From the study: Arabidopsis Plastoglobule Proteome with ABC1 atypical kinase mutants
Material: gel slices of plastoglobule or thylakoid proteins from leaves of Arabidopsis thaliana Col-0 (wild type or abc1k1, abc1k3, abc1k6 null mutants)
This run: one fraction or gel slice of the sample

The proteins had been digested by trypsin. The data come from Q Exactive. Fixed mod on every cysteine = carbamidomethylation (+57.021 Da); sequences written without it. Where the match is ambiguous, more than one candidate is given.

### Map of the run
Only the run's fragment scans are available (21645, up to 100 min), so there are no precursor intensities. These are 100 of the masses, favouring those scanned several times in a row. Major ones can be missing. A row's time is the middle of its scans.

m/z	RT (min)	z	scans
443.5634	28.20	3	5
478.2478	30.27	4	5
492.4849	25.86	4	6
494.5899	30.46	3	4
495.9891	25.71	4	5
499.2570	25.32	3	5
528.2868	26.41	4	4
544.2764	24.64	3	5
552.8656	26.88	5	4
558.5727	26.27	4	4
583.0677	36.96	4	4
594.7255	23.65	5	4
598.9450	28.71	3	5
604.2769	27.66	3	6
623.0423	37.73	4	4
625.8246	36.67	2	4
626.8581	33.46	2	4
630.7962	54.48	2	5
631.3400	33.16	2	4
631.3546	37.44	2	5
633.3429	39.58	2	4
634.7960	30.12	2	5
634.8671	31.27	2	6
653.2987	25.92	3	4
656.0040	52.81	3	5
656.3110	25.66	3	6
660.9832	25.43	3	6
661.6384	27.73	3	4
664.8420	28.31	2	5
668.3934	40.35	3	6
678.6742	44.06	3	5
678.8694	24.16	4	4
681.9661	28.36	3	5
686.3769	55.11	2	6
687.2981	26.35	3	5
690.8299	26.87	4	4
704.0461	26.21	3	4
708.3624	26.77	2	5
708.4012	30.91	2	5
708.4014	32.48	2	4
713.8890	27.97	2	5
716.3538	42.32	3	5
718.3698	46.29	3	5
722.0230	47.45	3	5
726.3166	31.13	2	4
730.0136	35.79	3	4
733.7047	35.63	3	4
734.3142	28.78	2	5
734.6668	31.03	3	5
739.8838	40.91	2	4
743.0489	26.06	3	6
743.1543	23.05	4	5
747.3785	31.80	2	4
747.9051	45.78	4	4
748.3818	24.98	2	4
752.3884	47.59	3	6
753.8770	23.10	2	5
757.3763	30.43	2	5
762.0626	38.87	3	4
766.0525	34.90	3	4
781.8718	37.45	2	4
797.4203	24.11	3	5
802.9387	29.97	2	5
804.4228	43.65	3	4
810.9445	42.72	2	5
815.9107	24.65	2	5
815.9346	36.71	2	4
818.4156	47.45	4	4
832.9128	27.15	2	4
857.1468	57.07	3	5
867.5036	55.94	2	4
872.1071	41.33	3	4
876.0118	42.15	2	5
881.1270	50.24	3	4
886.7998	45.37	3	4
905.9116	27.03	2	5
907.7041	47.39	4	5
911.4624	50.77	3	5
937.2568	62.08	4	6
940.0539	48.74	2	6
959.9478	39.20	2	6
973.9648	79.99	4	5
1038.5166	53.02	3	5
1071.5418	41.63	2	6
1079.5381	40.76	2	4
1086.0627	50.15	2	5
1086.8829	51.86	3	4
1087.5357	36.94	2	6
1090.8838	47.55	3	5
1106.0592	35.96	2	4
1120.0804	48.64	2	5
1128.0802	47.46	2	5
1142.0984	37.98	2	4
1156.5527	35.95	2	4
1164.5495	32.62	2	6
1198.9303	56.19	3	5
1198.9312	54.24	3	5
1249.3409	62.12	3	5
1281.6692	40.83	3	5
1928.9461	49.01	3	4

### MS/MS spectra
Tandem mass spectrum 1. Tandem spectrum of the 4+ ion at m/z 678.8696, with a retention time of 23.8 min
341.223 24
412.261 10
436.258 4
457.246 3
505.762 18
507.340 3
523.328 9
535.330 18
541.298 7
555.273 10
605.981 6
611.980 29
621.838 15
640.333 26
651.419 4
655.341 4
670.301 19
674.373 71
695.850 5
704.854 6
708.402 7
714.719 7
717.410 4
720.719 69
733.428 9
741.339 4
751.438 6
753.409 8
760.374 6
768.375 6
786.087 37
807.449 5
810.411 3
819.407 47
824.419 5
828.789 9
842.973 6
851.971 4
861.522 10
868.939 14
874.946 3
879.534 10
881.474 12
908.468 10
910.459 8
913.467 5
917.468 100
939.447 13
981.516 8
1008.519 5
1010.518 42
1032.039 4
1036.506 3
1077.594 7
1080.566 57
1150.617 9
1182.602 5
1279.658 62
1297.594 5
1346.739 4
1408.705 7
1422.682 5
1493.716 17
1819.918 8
Putative IDs: {"EVKPVPTKPVTQEPTAPKEDEAPPK": "99%"}
Protein: Protein TIC 62, chloroplastic (TIC62, Q8H0U5)
Explained peaks: 341.223 is y3, 412.261 is y4, 436.258 is b4-H2O, 505.762 is y9^2, 523.328 is internal PVPTK, 535.330 is b5-H2O, 541.298 is y5, 611.980 is y17^3, 621.838 is y23^4, 640.333 is y12^2, 674.373 is precursor-H2O^4, 695.850 is y13-H2O^2, 704.854 is y13^2, 708.402 is b13-H2O^2, 717.410 is b13^2, 720.719 is y20^3, 733.428 is b7-H2O, 751.438 is b7, 760.374 is y14-NH3^2, 786.087 is y22^3, 807.449 is b15-H2O^2, 819.407 is y15^2, 828.789 is y23^3, 842.973 is b16-H2O^2, 851.971 is b16^2, 861.522 is b8-H2O, 868.939 is y16^2, 879.534 is b8, 908.468 is y17-H2O^2, 913.467 is y8, 917.468 is y17^2, 981.516 is y18^2, 1010.518 is y9, 1032.039 is y19^2, 1080.566 is y20^2, 1182.602 is y11, 1279.658 is y12, 1408.705 is y13

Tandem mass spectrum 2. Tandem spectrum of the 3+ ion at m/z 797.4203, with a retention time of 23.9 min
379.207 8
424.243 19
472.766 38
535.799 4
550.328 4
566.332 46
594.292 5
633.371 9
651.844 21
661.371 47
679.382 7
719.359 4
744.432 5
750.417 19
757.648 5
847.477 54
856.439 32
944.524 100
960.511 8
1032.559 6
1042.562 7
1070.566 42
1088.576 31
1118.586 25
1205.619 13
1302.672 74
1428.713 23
Putative IDs: {"EPQKPVPPSQPSSSPPPSPPPQK": "90%"}
Protein: Light-harvesting complex-like protein OHP2, chloroplastic (OHP2, Q9FEC1)
Explained peaks: 424.243 is y8^2, 472.766 is y9^2, 566.332 is y5, 594.292 is internal PPSQPS, 651.844 is y13^2, 661.371 is b6-H2O, 679.382 is b6, 750.417 is y7, 847.477 is y8, 856.439 is y17^2, 944.524 is y9, 960.511 is b9, 1070.566 is b10-H2O, 1088.576 is b10, 1118.586 is y11, 1205.619 is y12, 1302.672 is y13, 1428.713 is b14-H2O

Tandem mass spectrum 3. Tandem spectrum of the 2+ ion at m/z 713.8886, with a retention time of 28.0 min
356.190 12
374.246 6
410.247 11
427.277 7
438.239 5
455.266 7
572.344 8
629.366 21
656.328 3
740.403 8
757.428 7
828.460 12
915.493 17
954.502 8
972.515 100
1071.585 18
Putative IDs: {"LGANVGSAQGPTGLGK": "99%"}
Protein: Photosystem II CP43 reaction center protein (psbC, P56778)
Explained peaks: 356.190 is b4, 374.246 is y4, 438.239 is b5-NH3, 455.266 is b5, 572.344 is y6, 629.366 is y7, 740.403 is y8-NH3, 757.428 is y8, 828.460 is y9, 915.493 is y10, 954.502 is y11-H2O, 972.515 is y11, 1071.585 is y12

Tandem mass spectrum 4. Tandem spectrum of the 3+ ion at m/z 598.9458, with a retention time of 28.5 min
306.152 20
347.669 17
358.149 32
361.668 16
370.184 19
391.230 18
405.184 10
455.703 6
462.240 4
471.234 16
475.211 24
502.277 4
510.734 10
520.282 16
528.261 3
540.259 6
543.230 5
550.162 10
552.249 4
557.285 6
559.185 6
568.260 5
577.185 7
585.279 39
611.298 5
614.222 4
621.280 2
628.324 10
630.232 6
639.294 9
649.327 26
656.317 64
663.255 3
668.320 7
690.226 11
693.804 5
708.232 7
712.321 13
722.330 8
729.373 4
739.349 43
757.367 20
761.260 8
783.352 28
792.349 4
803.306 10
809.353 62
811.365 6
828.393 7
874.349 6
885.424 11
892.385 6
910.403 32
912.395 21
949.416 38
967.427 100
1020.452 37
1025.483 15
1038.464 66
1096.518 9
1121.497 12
Putative IDs: {"GHYLNATAGTCEEMIK": "50%", "GHYLNATAGTCEEMLK": "50%"}
I/L variants: identical fragment masses.
Protein: Ribulose bisphosphate carboxylase large chain (rbcL, O03042) (or a close relative)
Explained peaks under the best match: 358.149 is b3, 370.184 is b7-H2O^2, 405.184 is y6^2, 455.703 is y7^2, 471.234 is b4, 475.211 is y8-H2O^2, 502.277 is y4-H2O, 510.734 is y9-H2O^2, 520.282 is y4, 528.261 is internal HYLN, 550.162 is internal CEEM, 557.285 is a5, 568.260 is b5-NH3, 585.279 is b5, 628.324 is a6, 639.294 is b6-NH3, 649.327 is y5, 656.317 is b6, 693.804 is b13-H2O^2, 729.373 is a7, 739.349 is b7-H2O, 757.367 is b7, 792.349 is y14-NH3^2, 809.353 is y6, 811.365 is b8-NH3, 828.393 is b8, 885.424 is b9, 892.385 is y7-H2O, 910.403 is y7, 949.416 is y8-H2O, 967.427 is y8, 1020.452 is y9-H2O, 1038.464 is y9, 1121.497 is y10-H2O

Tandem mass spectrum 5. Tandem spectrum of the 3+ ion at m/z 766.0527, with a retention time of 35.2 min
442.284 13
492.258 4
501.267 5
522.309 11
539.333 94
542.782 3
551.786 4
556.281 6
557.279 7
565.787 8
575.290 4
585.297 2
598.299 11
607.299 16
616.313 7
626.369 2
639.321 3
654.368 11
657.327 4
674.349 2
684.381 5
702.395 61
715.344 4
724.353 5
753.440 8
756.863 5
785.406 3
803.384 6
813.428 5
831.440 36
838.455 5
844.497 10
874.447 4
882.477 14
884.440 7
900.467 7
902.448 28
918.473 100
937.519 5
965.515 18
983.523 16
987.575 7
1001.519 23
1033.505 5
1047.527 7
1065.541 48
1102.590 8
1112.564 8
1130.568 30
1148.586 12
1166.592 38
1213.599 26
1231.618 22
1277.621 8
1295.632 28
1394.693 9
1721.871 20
Putative IDs: {"M[Oxidation]TPTKPMVVETFSEYPPLGR": "98%"}
Protein: Elongation factor 1-alpha 1 (A1, P0DH99)
Explained peaks: 442.284 is y4, 492.258 is b9-H2O^2, 501.267 is b9^2, 522.309 is y5-NH3, 539.333 is y5, 556.281 is internal PMVVE, 557.279 is b5-H2O, 565.787 is b10^2, 575.290 is b5, 607.299 is b11-H2O^2, 616.313 is b11^2, 639.321 is y11-H2O^2, 654.368 is internal PTKPMV, 702.395 is y6, 724.353 is b13-H2O^2, 803.384 is b7, 813.428 is y7-H2O, 831.440 is y7, 838.455 is b8-CH4SO, 884.440 is b8-H2O, 900.467 is y8-H2O, 902.448 is b8, 918.473 is y8, 937.519 is b9-CH4SO, 983.523 is b9-H2O, 1001.519 is b9, 1047.527 is y9-H2O, 1065.541 is y9, 1112.564 is b10-H2O, 1130.568 is b10, 1148.586 is y10-H2O, 1166.592 is y10, 1213.599 is b11-H2O, 1231.618 is b11, 1277.621 is y11-H2O, 1295.632 is y11, 1394.693 is y12, 1721.871 is y15

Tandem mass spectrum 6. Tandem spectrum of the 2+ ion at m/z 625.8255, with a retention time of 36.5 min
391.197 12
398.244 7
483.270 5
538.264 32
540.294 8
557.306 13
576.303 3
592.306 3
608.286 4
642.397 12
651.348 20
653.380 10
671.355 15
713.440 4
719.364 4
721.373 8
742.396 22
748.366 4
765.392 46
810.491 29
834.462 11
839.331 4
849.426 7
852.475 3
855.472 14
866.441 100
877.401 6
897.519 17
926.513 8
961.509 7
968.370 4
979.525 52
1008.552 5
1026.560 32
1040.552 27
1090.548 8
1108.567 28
Putative IDs: {"AAELTNLFESR": "99%"}
Protein: ATP synthase subunit alpha, mitochondrial (ATPA, P92549)
Explained peaks: 391.197 is y3, 538.264 is y4, 651.348 is y5, 748.366 is y6-NH3, 765.392 is y6, 866.441 is y7, 961.509 is y8-H2O, 979.525 is y8, 1090.548 is y9-H2O, 1108.567 is y9

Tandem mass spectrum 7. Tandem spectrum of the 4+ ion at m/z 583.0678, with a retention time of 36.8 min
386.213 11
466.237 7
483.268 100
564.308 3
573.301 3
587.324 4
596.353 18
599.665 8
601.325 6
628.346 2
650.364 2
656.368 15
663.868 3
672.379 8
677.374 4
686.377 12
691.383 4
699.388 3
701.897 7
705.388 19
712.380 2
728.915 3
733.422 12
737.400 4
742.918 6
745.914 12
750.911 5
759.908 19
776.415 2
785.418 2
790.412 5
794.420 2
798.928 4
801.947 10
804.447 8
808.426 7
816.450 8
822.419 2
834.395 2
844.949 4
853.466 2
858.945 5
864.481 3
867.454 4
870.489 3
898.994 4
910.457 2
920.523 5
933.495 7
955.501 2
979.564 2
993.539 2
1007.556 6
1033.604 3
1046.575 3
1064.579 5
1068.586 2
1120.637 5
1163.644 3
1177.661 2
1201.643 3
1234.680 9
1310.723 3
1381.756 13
Putative IDs: {"TNFGIGHSIKDLLEAHIPPGGR": "99%"}
Protein: Photosystem I P700 chlorophyll a apoprotein A2 (psaB, P56767)
Explained peaks: 386.213 is y4, 466.237 is y5-NH3, 483.268 is y5, 596.353 is y6, 599.665 is y17^3, 656.368 is y19^3, 701.897 is y13^2, 705.388 is y20^3, 733.422 is y7, 790.412 is b15-NH3^2, 798.928 is b15^2, 801.947 is y15^2, 804.447 is y8, 858.945 is b16-NH3^2, 867.454 is b16^2, 870.489 is y16^2, 898.994 is y17^2, 910.457 is b9-NH3, 933.495 is y9, 1046.575 is y10

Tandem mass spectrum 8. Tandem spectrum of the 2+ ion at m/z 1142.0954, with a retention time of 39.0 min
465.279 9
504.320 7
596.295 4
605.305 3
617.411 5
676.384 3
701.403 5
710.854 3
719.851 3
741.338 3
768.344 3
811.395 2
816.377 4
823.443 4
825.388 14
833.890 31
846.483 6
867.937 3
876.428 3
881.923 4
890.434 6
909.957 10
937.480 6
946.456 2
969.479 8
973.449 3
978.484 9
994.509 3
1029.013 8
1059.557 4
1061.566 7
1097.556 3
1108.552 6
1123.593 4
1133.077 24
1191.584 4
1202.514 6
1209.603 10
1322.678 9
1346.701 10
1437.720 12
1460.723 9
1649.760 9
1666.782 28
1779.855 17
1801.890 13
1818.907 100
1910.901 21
Putative IDs: {"IITHPNFNGNTLDNDIMLIK": "99%"}
Protein: Trypsin (P00761, Sus scrofa), a common contaminant
Explained peaks: 465.279 is b4, 504.320 is y4, 596.295 is b11-H2O^2, 605.305 is b11^2, 617.411 is y5, 676.384 is b6, 710.854 is b13-NH3^2, 823.443 is b7, 825.388 is b15-NH3^2, 833.890 is b15^2, 846.483 is y7, 881.923 is b16-NH3^2, 890.434 is b16^2, 909.957 is y16^2, 937.480 is b8, 969.479 is y17-H2O^2, 978.484 is y17^2, 994.509 is b9, 1029.013 is y18^2, 1108.552 is b10, 1133.077 is precursor-H2O^2, 1191.584 is b11-H2O, 1209.603 is b11, 1322.678 is b12, 1346.701 is y12, 1437.720 is b13, 1460.723 is y13, 1649.760 is b15-NH3, 1666.782 is b15, 1779.855 is b16, 1801.890 is y16-NH3, 1818.907 is y16, 1910.901 is b17

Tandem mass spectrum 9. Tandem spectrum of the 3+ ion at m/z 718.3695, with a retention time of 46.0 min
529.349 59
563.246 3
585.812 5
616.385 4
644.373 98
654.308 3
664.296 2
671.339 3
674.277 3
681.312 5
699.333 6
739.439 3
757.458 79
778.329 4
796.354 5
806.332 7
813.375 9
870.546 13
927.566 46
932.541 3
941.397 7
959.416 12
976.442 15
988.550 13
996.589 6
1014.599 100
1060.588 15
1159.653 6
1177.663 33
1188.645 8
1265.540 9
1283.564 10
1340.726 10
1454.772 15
Putative IDs: {"GINEDGINYYSGLIDGLIAR": "90%"}
Protein: Myrosinase 2 (TGG2, Q9C5C2)
Explained peaks: 529.349 is y5, 644.373 is y6, 671.339 is a7, 699.333 is b7, 757.458 is y7, 796.354 is b8-NH3, 813.375 is b8, 870.546 is y8, 927.566 is y9, 959.416 is b9-NH3, 976.442 is b9, 996.589 is y10-H2O, 1014.599 is y10, 1159.653 is y11-H2O, 1177.663 is y11, 1265.540 is b12-H2O, 1283.564 is b12, 1340.726 is y12, 1454.772 is y13

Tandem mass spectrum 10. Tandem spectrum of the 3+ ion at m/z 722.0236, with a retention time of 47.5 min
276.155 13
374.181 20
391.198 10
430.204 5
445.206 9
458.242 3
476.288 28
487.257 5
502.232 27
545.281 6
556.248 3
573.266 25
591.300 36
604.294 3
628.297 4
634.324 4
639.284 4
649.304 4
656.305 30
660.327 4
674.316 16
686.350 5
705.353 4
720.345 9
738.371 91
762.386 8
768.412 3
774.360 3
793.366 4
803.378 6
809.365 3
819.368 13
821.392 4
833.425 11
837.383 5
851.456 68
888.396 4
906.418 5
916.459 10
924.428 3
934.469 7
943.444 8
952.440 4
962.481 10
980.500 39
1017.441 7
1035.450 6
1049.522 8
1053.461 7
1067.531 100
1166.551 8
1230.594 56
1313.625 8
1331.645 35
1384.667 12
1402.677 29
Putative IDs: {"IFPEFQATYSELFDSLEK": "99%"}
Protein: Allene oxide synthase, chloroplastic (CYP74A, Q96242)
Explained peaks: 276.155 is y2, 487.257 is b4, 502.232 is internal PEFQ, 573.266 is internal PEFQA, 591.300 is y5, 634.324 is b5, 674.316 is internal PEFQAT, 738.371 is y6, 762.386 is b6, 833.425 is b7, 851.456 is y7, 916.459 is b8-H2O, 934.469 is b8, 943.444 is y16-H2O^2, 962.481 is y8-H2O, 980.500 is y8, 1049.522 is y9-H2O, 1067.531 is y9, 1166.551 is b10-H2O, 1230.594 is y10, 1313.625 is b11, 1331.645 is y11, 1384.667 is y12-H2O, 1402.677 is y12

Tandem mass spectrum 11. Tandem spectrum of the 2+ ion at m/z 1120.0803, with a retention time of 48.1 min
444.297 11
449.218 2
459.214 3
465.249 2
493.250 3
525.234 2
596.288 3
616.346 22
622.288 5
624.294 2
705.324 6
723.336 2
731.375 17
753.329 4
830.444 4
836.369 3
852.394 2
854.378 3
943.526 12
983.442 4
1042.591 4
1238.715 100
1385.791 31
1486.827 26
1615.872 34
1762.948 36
Putative IDs: {"MPTFFETFPVVLVDGDGIVR": "99%"}
Protein: Photosystem II CP47 reaction center protein (psbB, P56777)
Explained peaks: 444.297 is y4, 459.214 is b4-H2O, 493.250 is internal PTFF, 525.234 is internal TFFE, 616.346 is y6, 622.288 is internal PTFFE, 624.294 is b5, 723.336 is internal PTFFET, 731.375 is y7, 753.329 is b6, 830.444 is y8, 836.369 is b7-H2O, 854.378 is b7, 943.526 is y9, 983.442 is b8-H2O, 1042.591 is y10, 1238.715 is y12, 1385.791 is y13, 1486.827 is y14, 1615.872 is y15, 1762.948 is y16

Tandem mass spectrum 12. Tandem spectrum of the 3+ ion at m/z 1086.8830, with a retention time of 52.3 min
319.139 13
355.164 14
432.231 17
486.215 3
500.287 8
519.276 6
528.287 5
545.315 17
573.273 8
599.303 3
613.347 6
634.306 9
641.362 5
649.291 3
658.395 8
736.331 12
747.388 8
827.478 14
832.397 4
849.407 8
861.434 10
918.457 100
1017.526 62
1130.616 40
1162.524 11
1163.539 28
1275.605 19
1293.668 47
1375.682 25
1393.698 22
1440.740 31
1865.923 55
Putative IDs: {"GFNLILSGEFDSLPEQAFYLVGNIDEATAK": "90%"}
Protein: ATP synthase subunit beta, chloroplastic (atpB, P19366)
Explained peaks: 319.139 is b3, 355.164 is internal PEQ, 432.231 is b4, 519.276 is y5, 528.287 is b5-NH3, 545.315 is b5, 634.306 is y6, 641.362 is b6-NH3, 658.395 is b6, 736.331 is internal PEQAFY, 747.388 is y7, 861.434 is y8, 918.457 is y9, 1017.526 is y10, 1130.616 is y11, 1293.668 is y12, 1375.682 is b13-H2O, 1393.698 is b13, 1440.740 is y13, 1865.923 is y17

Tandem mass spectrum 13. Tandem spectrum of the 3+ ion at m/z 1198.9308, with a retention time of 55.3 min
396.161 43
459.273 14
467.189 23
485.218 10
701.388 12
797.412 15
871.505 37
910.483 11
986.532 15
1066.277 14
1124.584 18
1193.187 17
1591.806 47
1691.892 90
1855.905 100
Putative IDs: {"[Gln->pyro-Glu]-QSQSAPLTVEEQIMTIYTGTNGYLDGLEIGQVR": "60%", "something unlisted": "40%"}
Protein: ATP synthase subunit alpha, chloroplastic (atpA, P56757), if the peptide is right
Explained peaks: 459.273 is y4, 467.189 is b5-H2O, 701.388 is y6, 871.505 is y8, 986.532 is y9, 1591.806 is y15, 1855.905 is y17

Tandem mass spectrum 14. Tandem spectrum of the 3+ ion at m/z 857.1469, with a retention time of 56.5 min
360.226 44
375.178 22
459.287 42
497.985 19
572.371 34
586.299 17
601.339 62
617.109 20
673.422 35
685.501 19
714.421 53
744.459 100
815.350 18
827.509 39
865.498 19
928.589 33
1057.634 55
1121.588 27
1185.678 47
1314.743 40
Putative IDs: {"GGYPILIIAEDIEQEALATLVVNK": "99%"}
Protein: Chaperonin 60 subunit beta 1, chloroplastic (CPN60B1, P21240) (or a close relative)
Explained peaks: 360.226 is y3, 459.287 is y4, 572.371 is y5, 601.339 is b6, 673.422 is y6, 714.421 is b7, 744.459 is y7, 827.509 is b8, 928.589 is y9, 1057.634 is y10, 1185.678 is y11, 1314.743 is y12

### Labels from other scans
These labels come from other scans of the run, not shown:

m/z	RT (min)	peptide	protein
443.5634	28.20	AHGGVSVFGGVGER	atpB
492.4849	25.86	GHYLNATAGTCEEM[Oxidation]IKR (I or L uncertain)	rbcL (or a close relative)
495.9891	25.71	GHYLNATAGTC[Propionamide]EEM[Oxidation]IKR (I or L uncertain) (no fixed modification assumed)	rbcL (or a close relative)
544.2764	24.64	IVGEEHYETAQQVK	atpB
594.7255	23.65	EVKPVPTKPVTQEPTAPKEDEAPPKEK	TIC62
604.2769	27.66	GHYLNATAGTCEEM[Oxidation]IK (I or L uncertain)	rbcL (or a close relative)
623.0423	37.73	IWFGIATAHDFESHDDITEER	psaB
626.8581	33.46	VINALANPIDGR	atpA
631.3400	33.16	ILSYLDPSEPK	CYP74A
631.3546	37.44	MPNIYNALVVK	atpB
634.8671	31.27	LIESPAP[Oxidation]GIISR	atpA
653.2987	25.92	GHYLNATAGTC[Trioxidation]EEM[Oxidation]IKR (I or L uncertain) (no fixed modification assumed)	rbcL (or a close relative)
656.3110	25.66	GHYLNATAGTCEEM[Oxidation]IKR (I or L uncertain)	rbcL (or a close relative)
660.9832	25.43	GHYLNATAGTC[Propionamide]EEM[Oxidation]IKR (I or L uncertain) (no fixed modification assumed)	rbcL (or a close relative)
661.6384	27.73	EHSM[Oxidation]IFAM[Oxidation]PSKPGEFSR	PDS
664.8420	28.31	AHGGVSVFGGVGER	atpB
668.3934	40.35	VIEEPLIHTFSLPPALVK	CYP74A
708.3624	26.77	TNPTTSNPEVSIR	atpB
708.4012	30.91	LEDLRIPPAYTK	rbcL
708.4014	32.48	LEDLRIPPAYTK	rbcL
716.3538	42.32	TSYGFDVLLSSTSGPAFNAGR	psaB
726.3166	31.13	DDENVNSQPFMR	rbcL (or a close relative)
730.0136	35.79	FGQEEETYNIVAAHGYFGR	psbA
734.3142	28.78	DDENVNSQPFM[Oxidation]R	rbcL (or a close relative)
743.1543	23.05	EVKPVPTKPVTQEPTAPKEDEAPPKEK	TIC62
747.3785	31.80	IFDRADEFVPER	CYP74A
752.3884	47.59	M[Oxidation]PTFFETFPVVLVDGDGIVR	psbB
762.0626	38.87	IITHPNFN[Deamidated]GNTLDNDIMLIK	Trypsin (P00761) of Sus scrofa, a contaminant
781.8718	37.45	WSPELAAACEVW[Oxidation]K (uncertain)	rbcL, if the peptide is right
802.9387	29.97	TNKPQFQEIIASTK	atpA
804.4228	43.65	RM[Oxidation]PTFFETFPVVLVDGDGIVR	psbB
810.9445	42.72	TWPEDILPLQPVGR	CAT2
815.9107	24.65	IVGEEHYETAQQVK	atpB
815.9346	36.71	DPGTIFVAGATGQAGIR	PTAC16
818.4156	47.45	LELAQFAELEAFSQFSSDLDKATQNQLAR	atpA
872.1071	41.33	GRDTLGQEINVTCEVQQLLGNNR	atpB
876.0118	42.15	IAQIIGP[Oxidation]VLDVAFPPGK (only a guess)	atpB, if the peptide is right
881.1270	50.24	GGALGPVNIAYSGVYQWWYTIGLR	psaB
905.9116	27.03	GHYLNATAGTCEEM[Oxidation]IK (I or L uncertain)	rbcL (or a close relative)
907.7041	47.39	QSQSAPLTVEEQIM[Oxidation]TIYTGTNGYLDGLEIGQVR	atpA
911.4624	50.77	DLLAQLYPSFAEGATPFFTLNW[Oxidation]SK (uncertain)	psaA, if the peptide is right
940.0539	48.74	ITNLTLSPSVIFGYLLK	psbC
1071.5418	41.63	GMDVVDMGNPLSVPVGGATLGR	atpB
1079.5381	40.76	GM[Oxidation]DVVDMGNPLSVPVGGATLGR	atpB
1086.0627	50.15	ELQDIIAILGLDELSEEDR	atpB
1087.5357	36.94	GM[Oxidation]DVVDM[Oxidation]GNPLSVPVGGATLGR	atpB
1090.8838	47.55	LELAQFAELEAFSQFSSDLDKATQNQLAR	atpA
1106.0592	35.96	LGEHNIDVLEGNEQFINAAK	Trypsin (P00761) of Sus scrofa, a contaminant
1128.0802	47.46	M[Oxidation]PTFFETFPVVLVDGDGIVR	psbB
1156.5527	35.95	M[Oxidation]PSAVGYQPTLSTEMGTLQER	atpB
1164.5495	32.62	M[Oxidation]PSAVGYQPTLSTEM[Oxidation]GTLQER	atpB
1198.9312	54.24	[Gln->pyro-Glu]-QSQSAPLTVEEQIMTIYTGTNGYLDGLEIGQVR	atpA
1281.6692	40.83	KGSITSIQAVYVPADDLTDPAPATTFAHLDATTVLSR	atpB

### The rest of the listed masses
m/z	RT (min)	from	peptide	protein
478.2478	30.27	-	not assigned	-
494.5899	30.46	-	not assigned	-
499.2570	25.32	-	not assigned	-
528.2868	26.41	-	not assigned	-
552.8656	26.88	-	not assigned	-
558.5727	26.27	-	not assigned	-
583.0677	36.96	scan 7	TNFGIGHSIKDLLEAHIPPGGR	psaB
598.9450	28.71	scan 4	GHYLNATAGTCEEMIK (I or L uncertain)	rbcL (or a close relative)
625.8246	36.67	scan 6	AAELTNLFESR	ATPA
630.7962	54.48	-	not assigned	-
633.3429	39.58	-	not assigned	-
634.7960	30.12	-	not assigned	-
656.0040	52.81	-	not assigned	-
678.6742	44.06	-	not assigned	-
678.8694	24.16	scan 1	EVKPVPTKPVTQEPTAPKEDEAPPK	TIC62
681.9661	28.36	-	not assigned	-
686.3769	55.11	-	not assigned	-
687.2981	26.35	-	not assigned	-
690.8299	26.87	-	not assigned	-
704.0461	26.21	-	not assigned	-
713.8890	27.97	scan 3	LGANVGSAQGPTGLGK	psbC
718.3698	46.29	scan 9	GINEDGINYYSGLIDGLIAR	TGG2
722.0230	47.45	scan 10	IFPEFQATYSELFDSLEK	CYP74A
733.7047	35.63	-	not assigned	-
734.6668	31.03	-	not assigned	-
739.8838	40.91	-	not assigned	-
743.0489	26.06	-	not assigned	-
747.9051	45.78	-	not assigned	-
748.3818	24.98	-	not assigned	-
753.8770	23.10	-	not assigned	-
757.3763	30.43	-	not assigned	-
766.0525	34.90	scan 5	M[Oxidation]TPTKPMVVETFSEYPPLGR	A1
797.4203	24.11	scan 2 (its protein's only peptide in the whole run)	EPQKPVPPSQPSSSPPPSPPPQK	OHP2 (rests on one peptide)
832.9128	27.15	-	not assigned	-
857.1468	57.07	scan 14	GGYPILIIAEDIEQEALATLVVNK	CPN60B1 (or a close relative)
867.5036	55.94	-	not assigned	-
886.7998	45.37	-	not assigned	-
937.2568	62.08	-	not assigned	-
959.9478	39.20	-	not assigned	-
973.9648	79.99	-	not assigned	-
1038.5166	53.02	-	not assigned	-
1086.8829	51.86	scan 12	GFNLILSGEFDSLPEQAFYLVGNIDEATAK	atpB
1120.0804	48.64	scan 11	MPTFFETFPVVLVDGDGIVR	psbB
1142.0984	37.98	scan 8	IITHPNFNGNTLDNDIMLIK	Trypsin (P00761) of Sus scrofa, a contaminant
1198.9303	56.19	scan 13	[Gln->pyro-Glu]-QSQSAPLTVEEQIMTIYTGTNGYLDGLEIGQVR (uncertain)	atpA, if the peptide is right
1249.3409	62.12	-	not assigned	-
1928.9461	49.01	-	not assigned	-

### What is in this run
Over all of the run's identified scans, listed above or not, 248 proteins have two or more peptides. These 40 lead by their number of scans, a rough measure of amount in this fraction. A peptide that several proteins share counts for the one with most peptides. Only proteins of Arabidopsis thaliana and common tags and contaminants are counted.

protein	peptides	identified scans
ATP synthase subunit beta, chloroplastic (atpB, P19366)	64	1822
Ribulose bisphosphate carboxylase large chain (rbcL, O03042)	71	1481
ATP synthase subunit alpha, chloroplastic (atpA, P56757)	54	1263
Trypsin (P00761, Sus scrofa), a common contaminant	11	376
Photosystem I P700 chlorophyll a apoprotein A1 (psaA, P56766)	29	219
Photosystem I P700 chlorophyll a apoprotein A2 (psaB, P56767)	30	155
Photosystem II CP47 reaction center protein (psbB, P56777)	18	106
Allene oxide synthase, chloroplastic (CYP74A, Q96242)	29	104
ATP synthase subunit beta-1, mitochondrial (At5g08670, P83483) (or a close relative)	22	77
Chaperonin 60 subunit alpha 1, chloroplastic (CPN60A1, P21238)	18	66
Myrosinase 2 (TGG2, Q9C5C2)	22	65
Protein PLASTID TRANSCRIPTIONALLY ACTIVE 16, chloroplastic (PTAC16, Q9STF2)	23	61
Granule-bound starch synthase 1, chloroplastic/amyloplastic (GBSS1, Q9MAQ0)	25	56
Serine hydroxymethyltransferase 1, mitochondrial (SHM1, Q9SZJ5)	19	56
Chaperonin 60 subunit beta 1, chloroplastic (CPN60B1, P21240)	18	46
Catalase-3 (CAT3, Q42547)	15	46
Lipoxygenase 2, chloroplastic (LOX2, P38418)	24	45
Photosystem II CP43 reaction center protein (psbC, P56778)	14	40
ATP synthase subunit alpha, mitochondrial (ATPA, P92549)	13	38
ATP-dependent zinc metalloprotease FTSH 2, chloroplastic (FTSH2, O80860)	21	35
Elongation factor 1-alpha 1 (A1, P0DH99)	9	31
ATP-dependent zinc metalloprotease FTSH 1, chloroplastic (FTSH1, Q39102)	15	30
Transketolase-1, chloroplastic (TKL-1, Q8RWV0)	12	29
Protein TIC 62, chloroplastic (TIC62, Q8H0U5)	8	29
Ketol-acid reductoisomerase, chloroplastic (At3g58610, Q05758)	14	27
Ribulose bisphosphate carboxylase/oxygenase activase, chloroplastic (RCA, P10896)	11	26
Photosystem II D2 protein (psbD, P56761)	8	25
Probable mitochondrial-processing peptidase subunit beta, mitochondrial (MPPbeta, Q42290)	14	23
Rhodanese-like domain-containing protein 4, chloroplastic (STR4, Q9M158)	11	23
Glucose-1-phosphate adenylyltransferase large subunit 1, chloroplastic (ADG2, P55229)	14	22
Dihydrolipoyl dehydrogenase 1, mitochondrial (LPD1, Q9M5K3)	11	22
Probable mitochondrial-processing peptidase subunit alpha-1, mitochondrial (MPPalpha1, Q9ZU25)	9	20
Protoporphyrinogen oxidase 1, chloroplastic (PPOX1, P55826)	10	19
Ferredoxin--nitrite reductase, chloroplastic (NIR1, Q39161)	11	18
Adenylosuccinate lyase (At4g18440, Q8RY94)	11	18
Catalase-2 (CAT2, P25819)	10	18
Beta-D-glucopyranosyl abscisate beta-glucosidase (BGLU18, Q9SE50)	10	17
Glucose-6-phosphate isomerase 1, chloroplastic (PGI1, Q8H103)	10	17
ATP-dependent zinc metalloprotease FTSH 5, chloroplastic (FTSH5, Q9FH02)	8	17
Photosystem II protein D1 (psbA, P83755)	5	17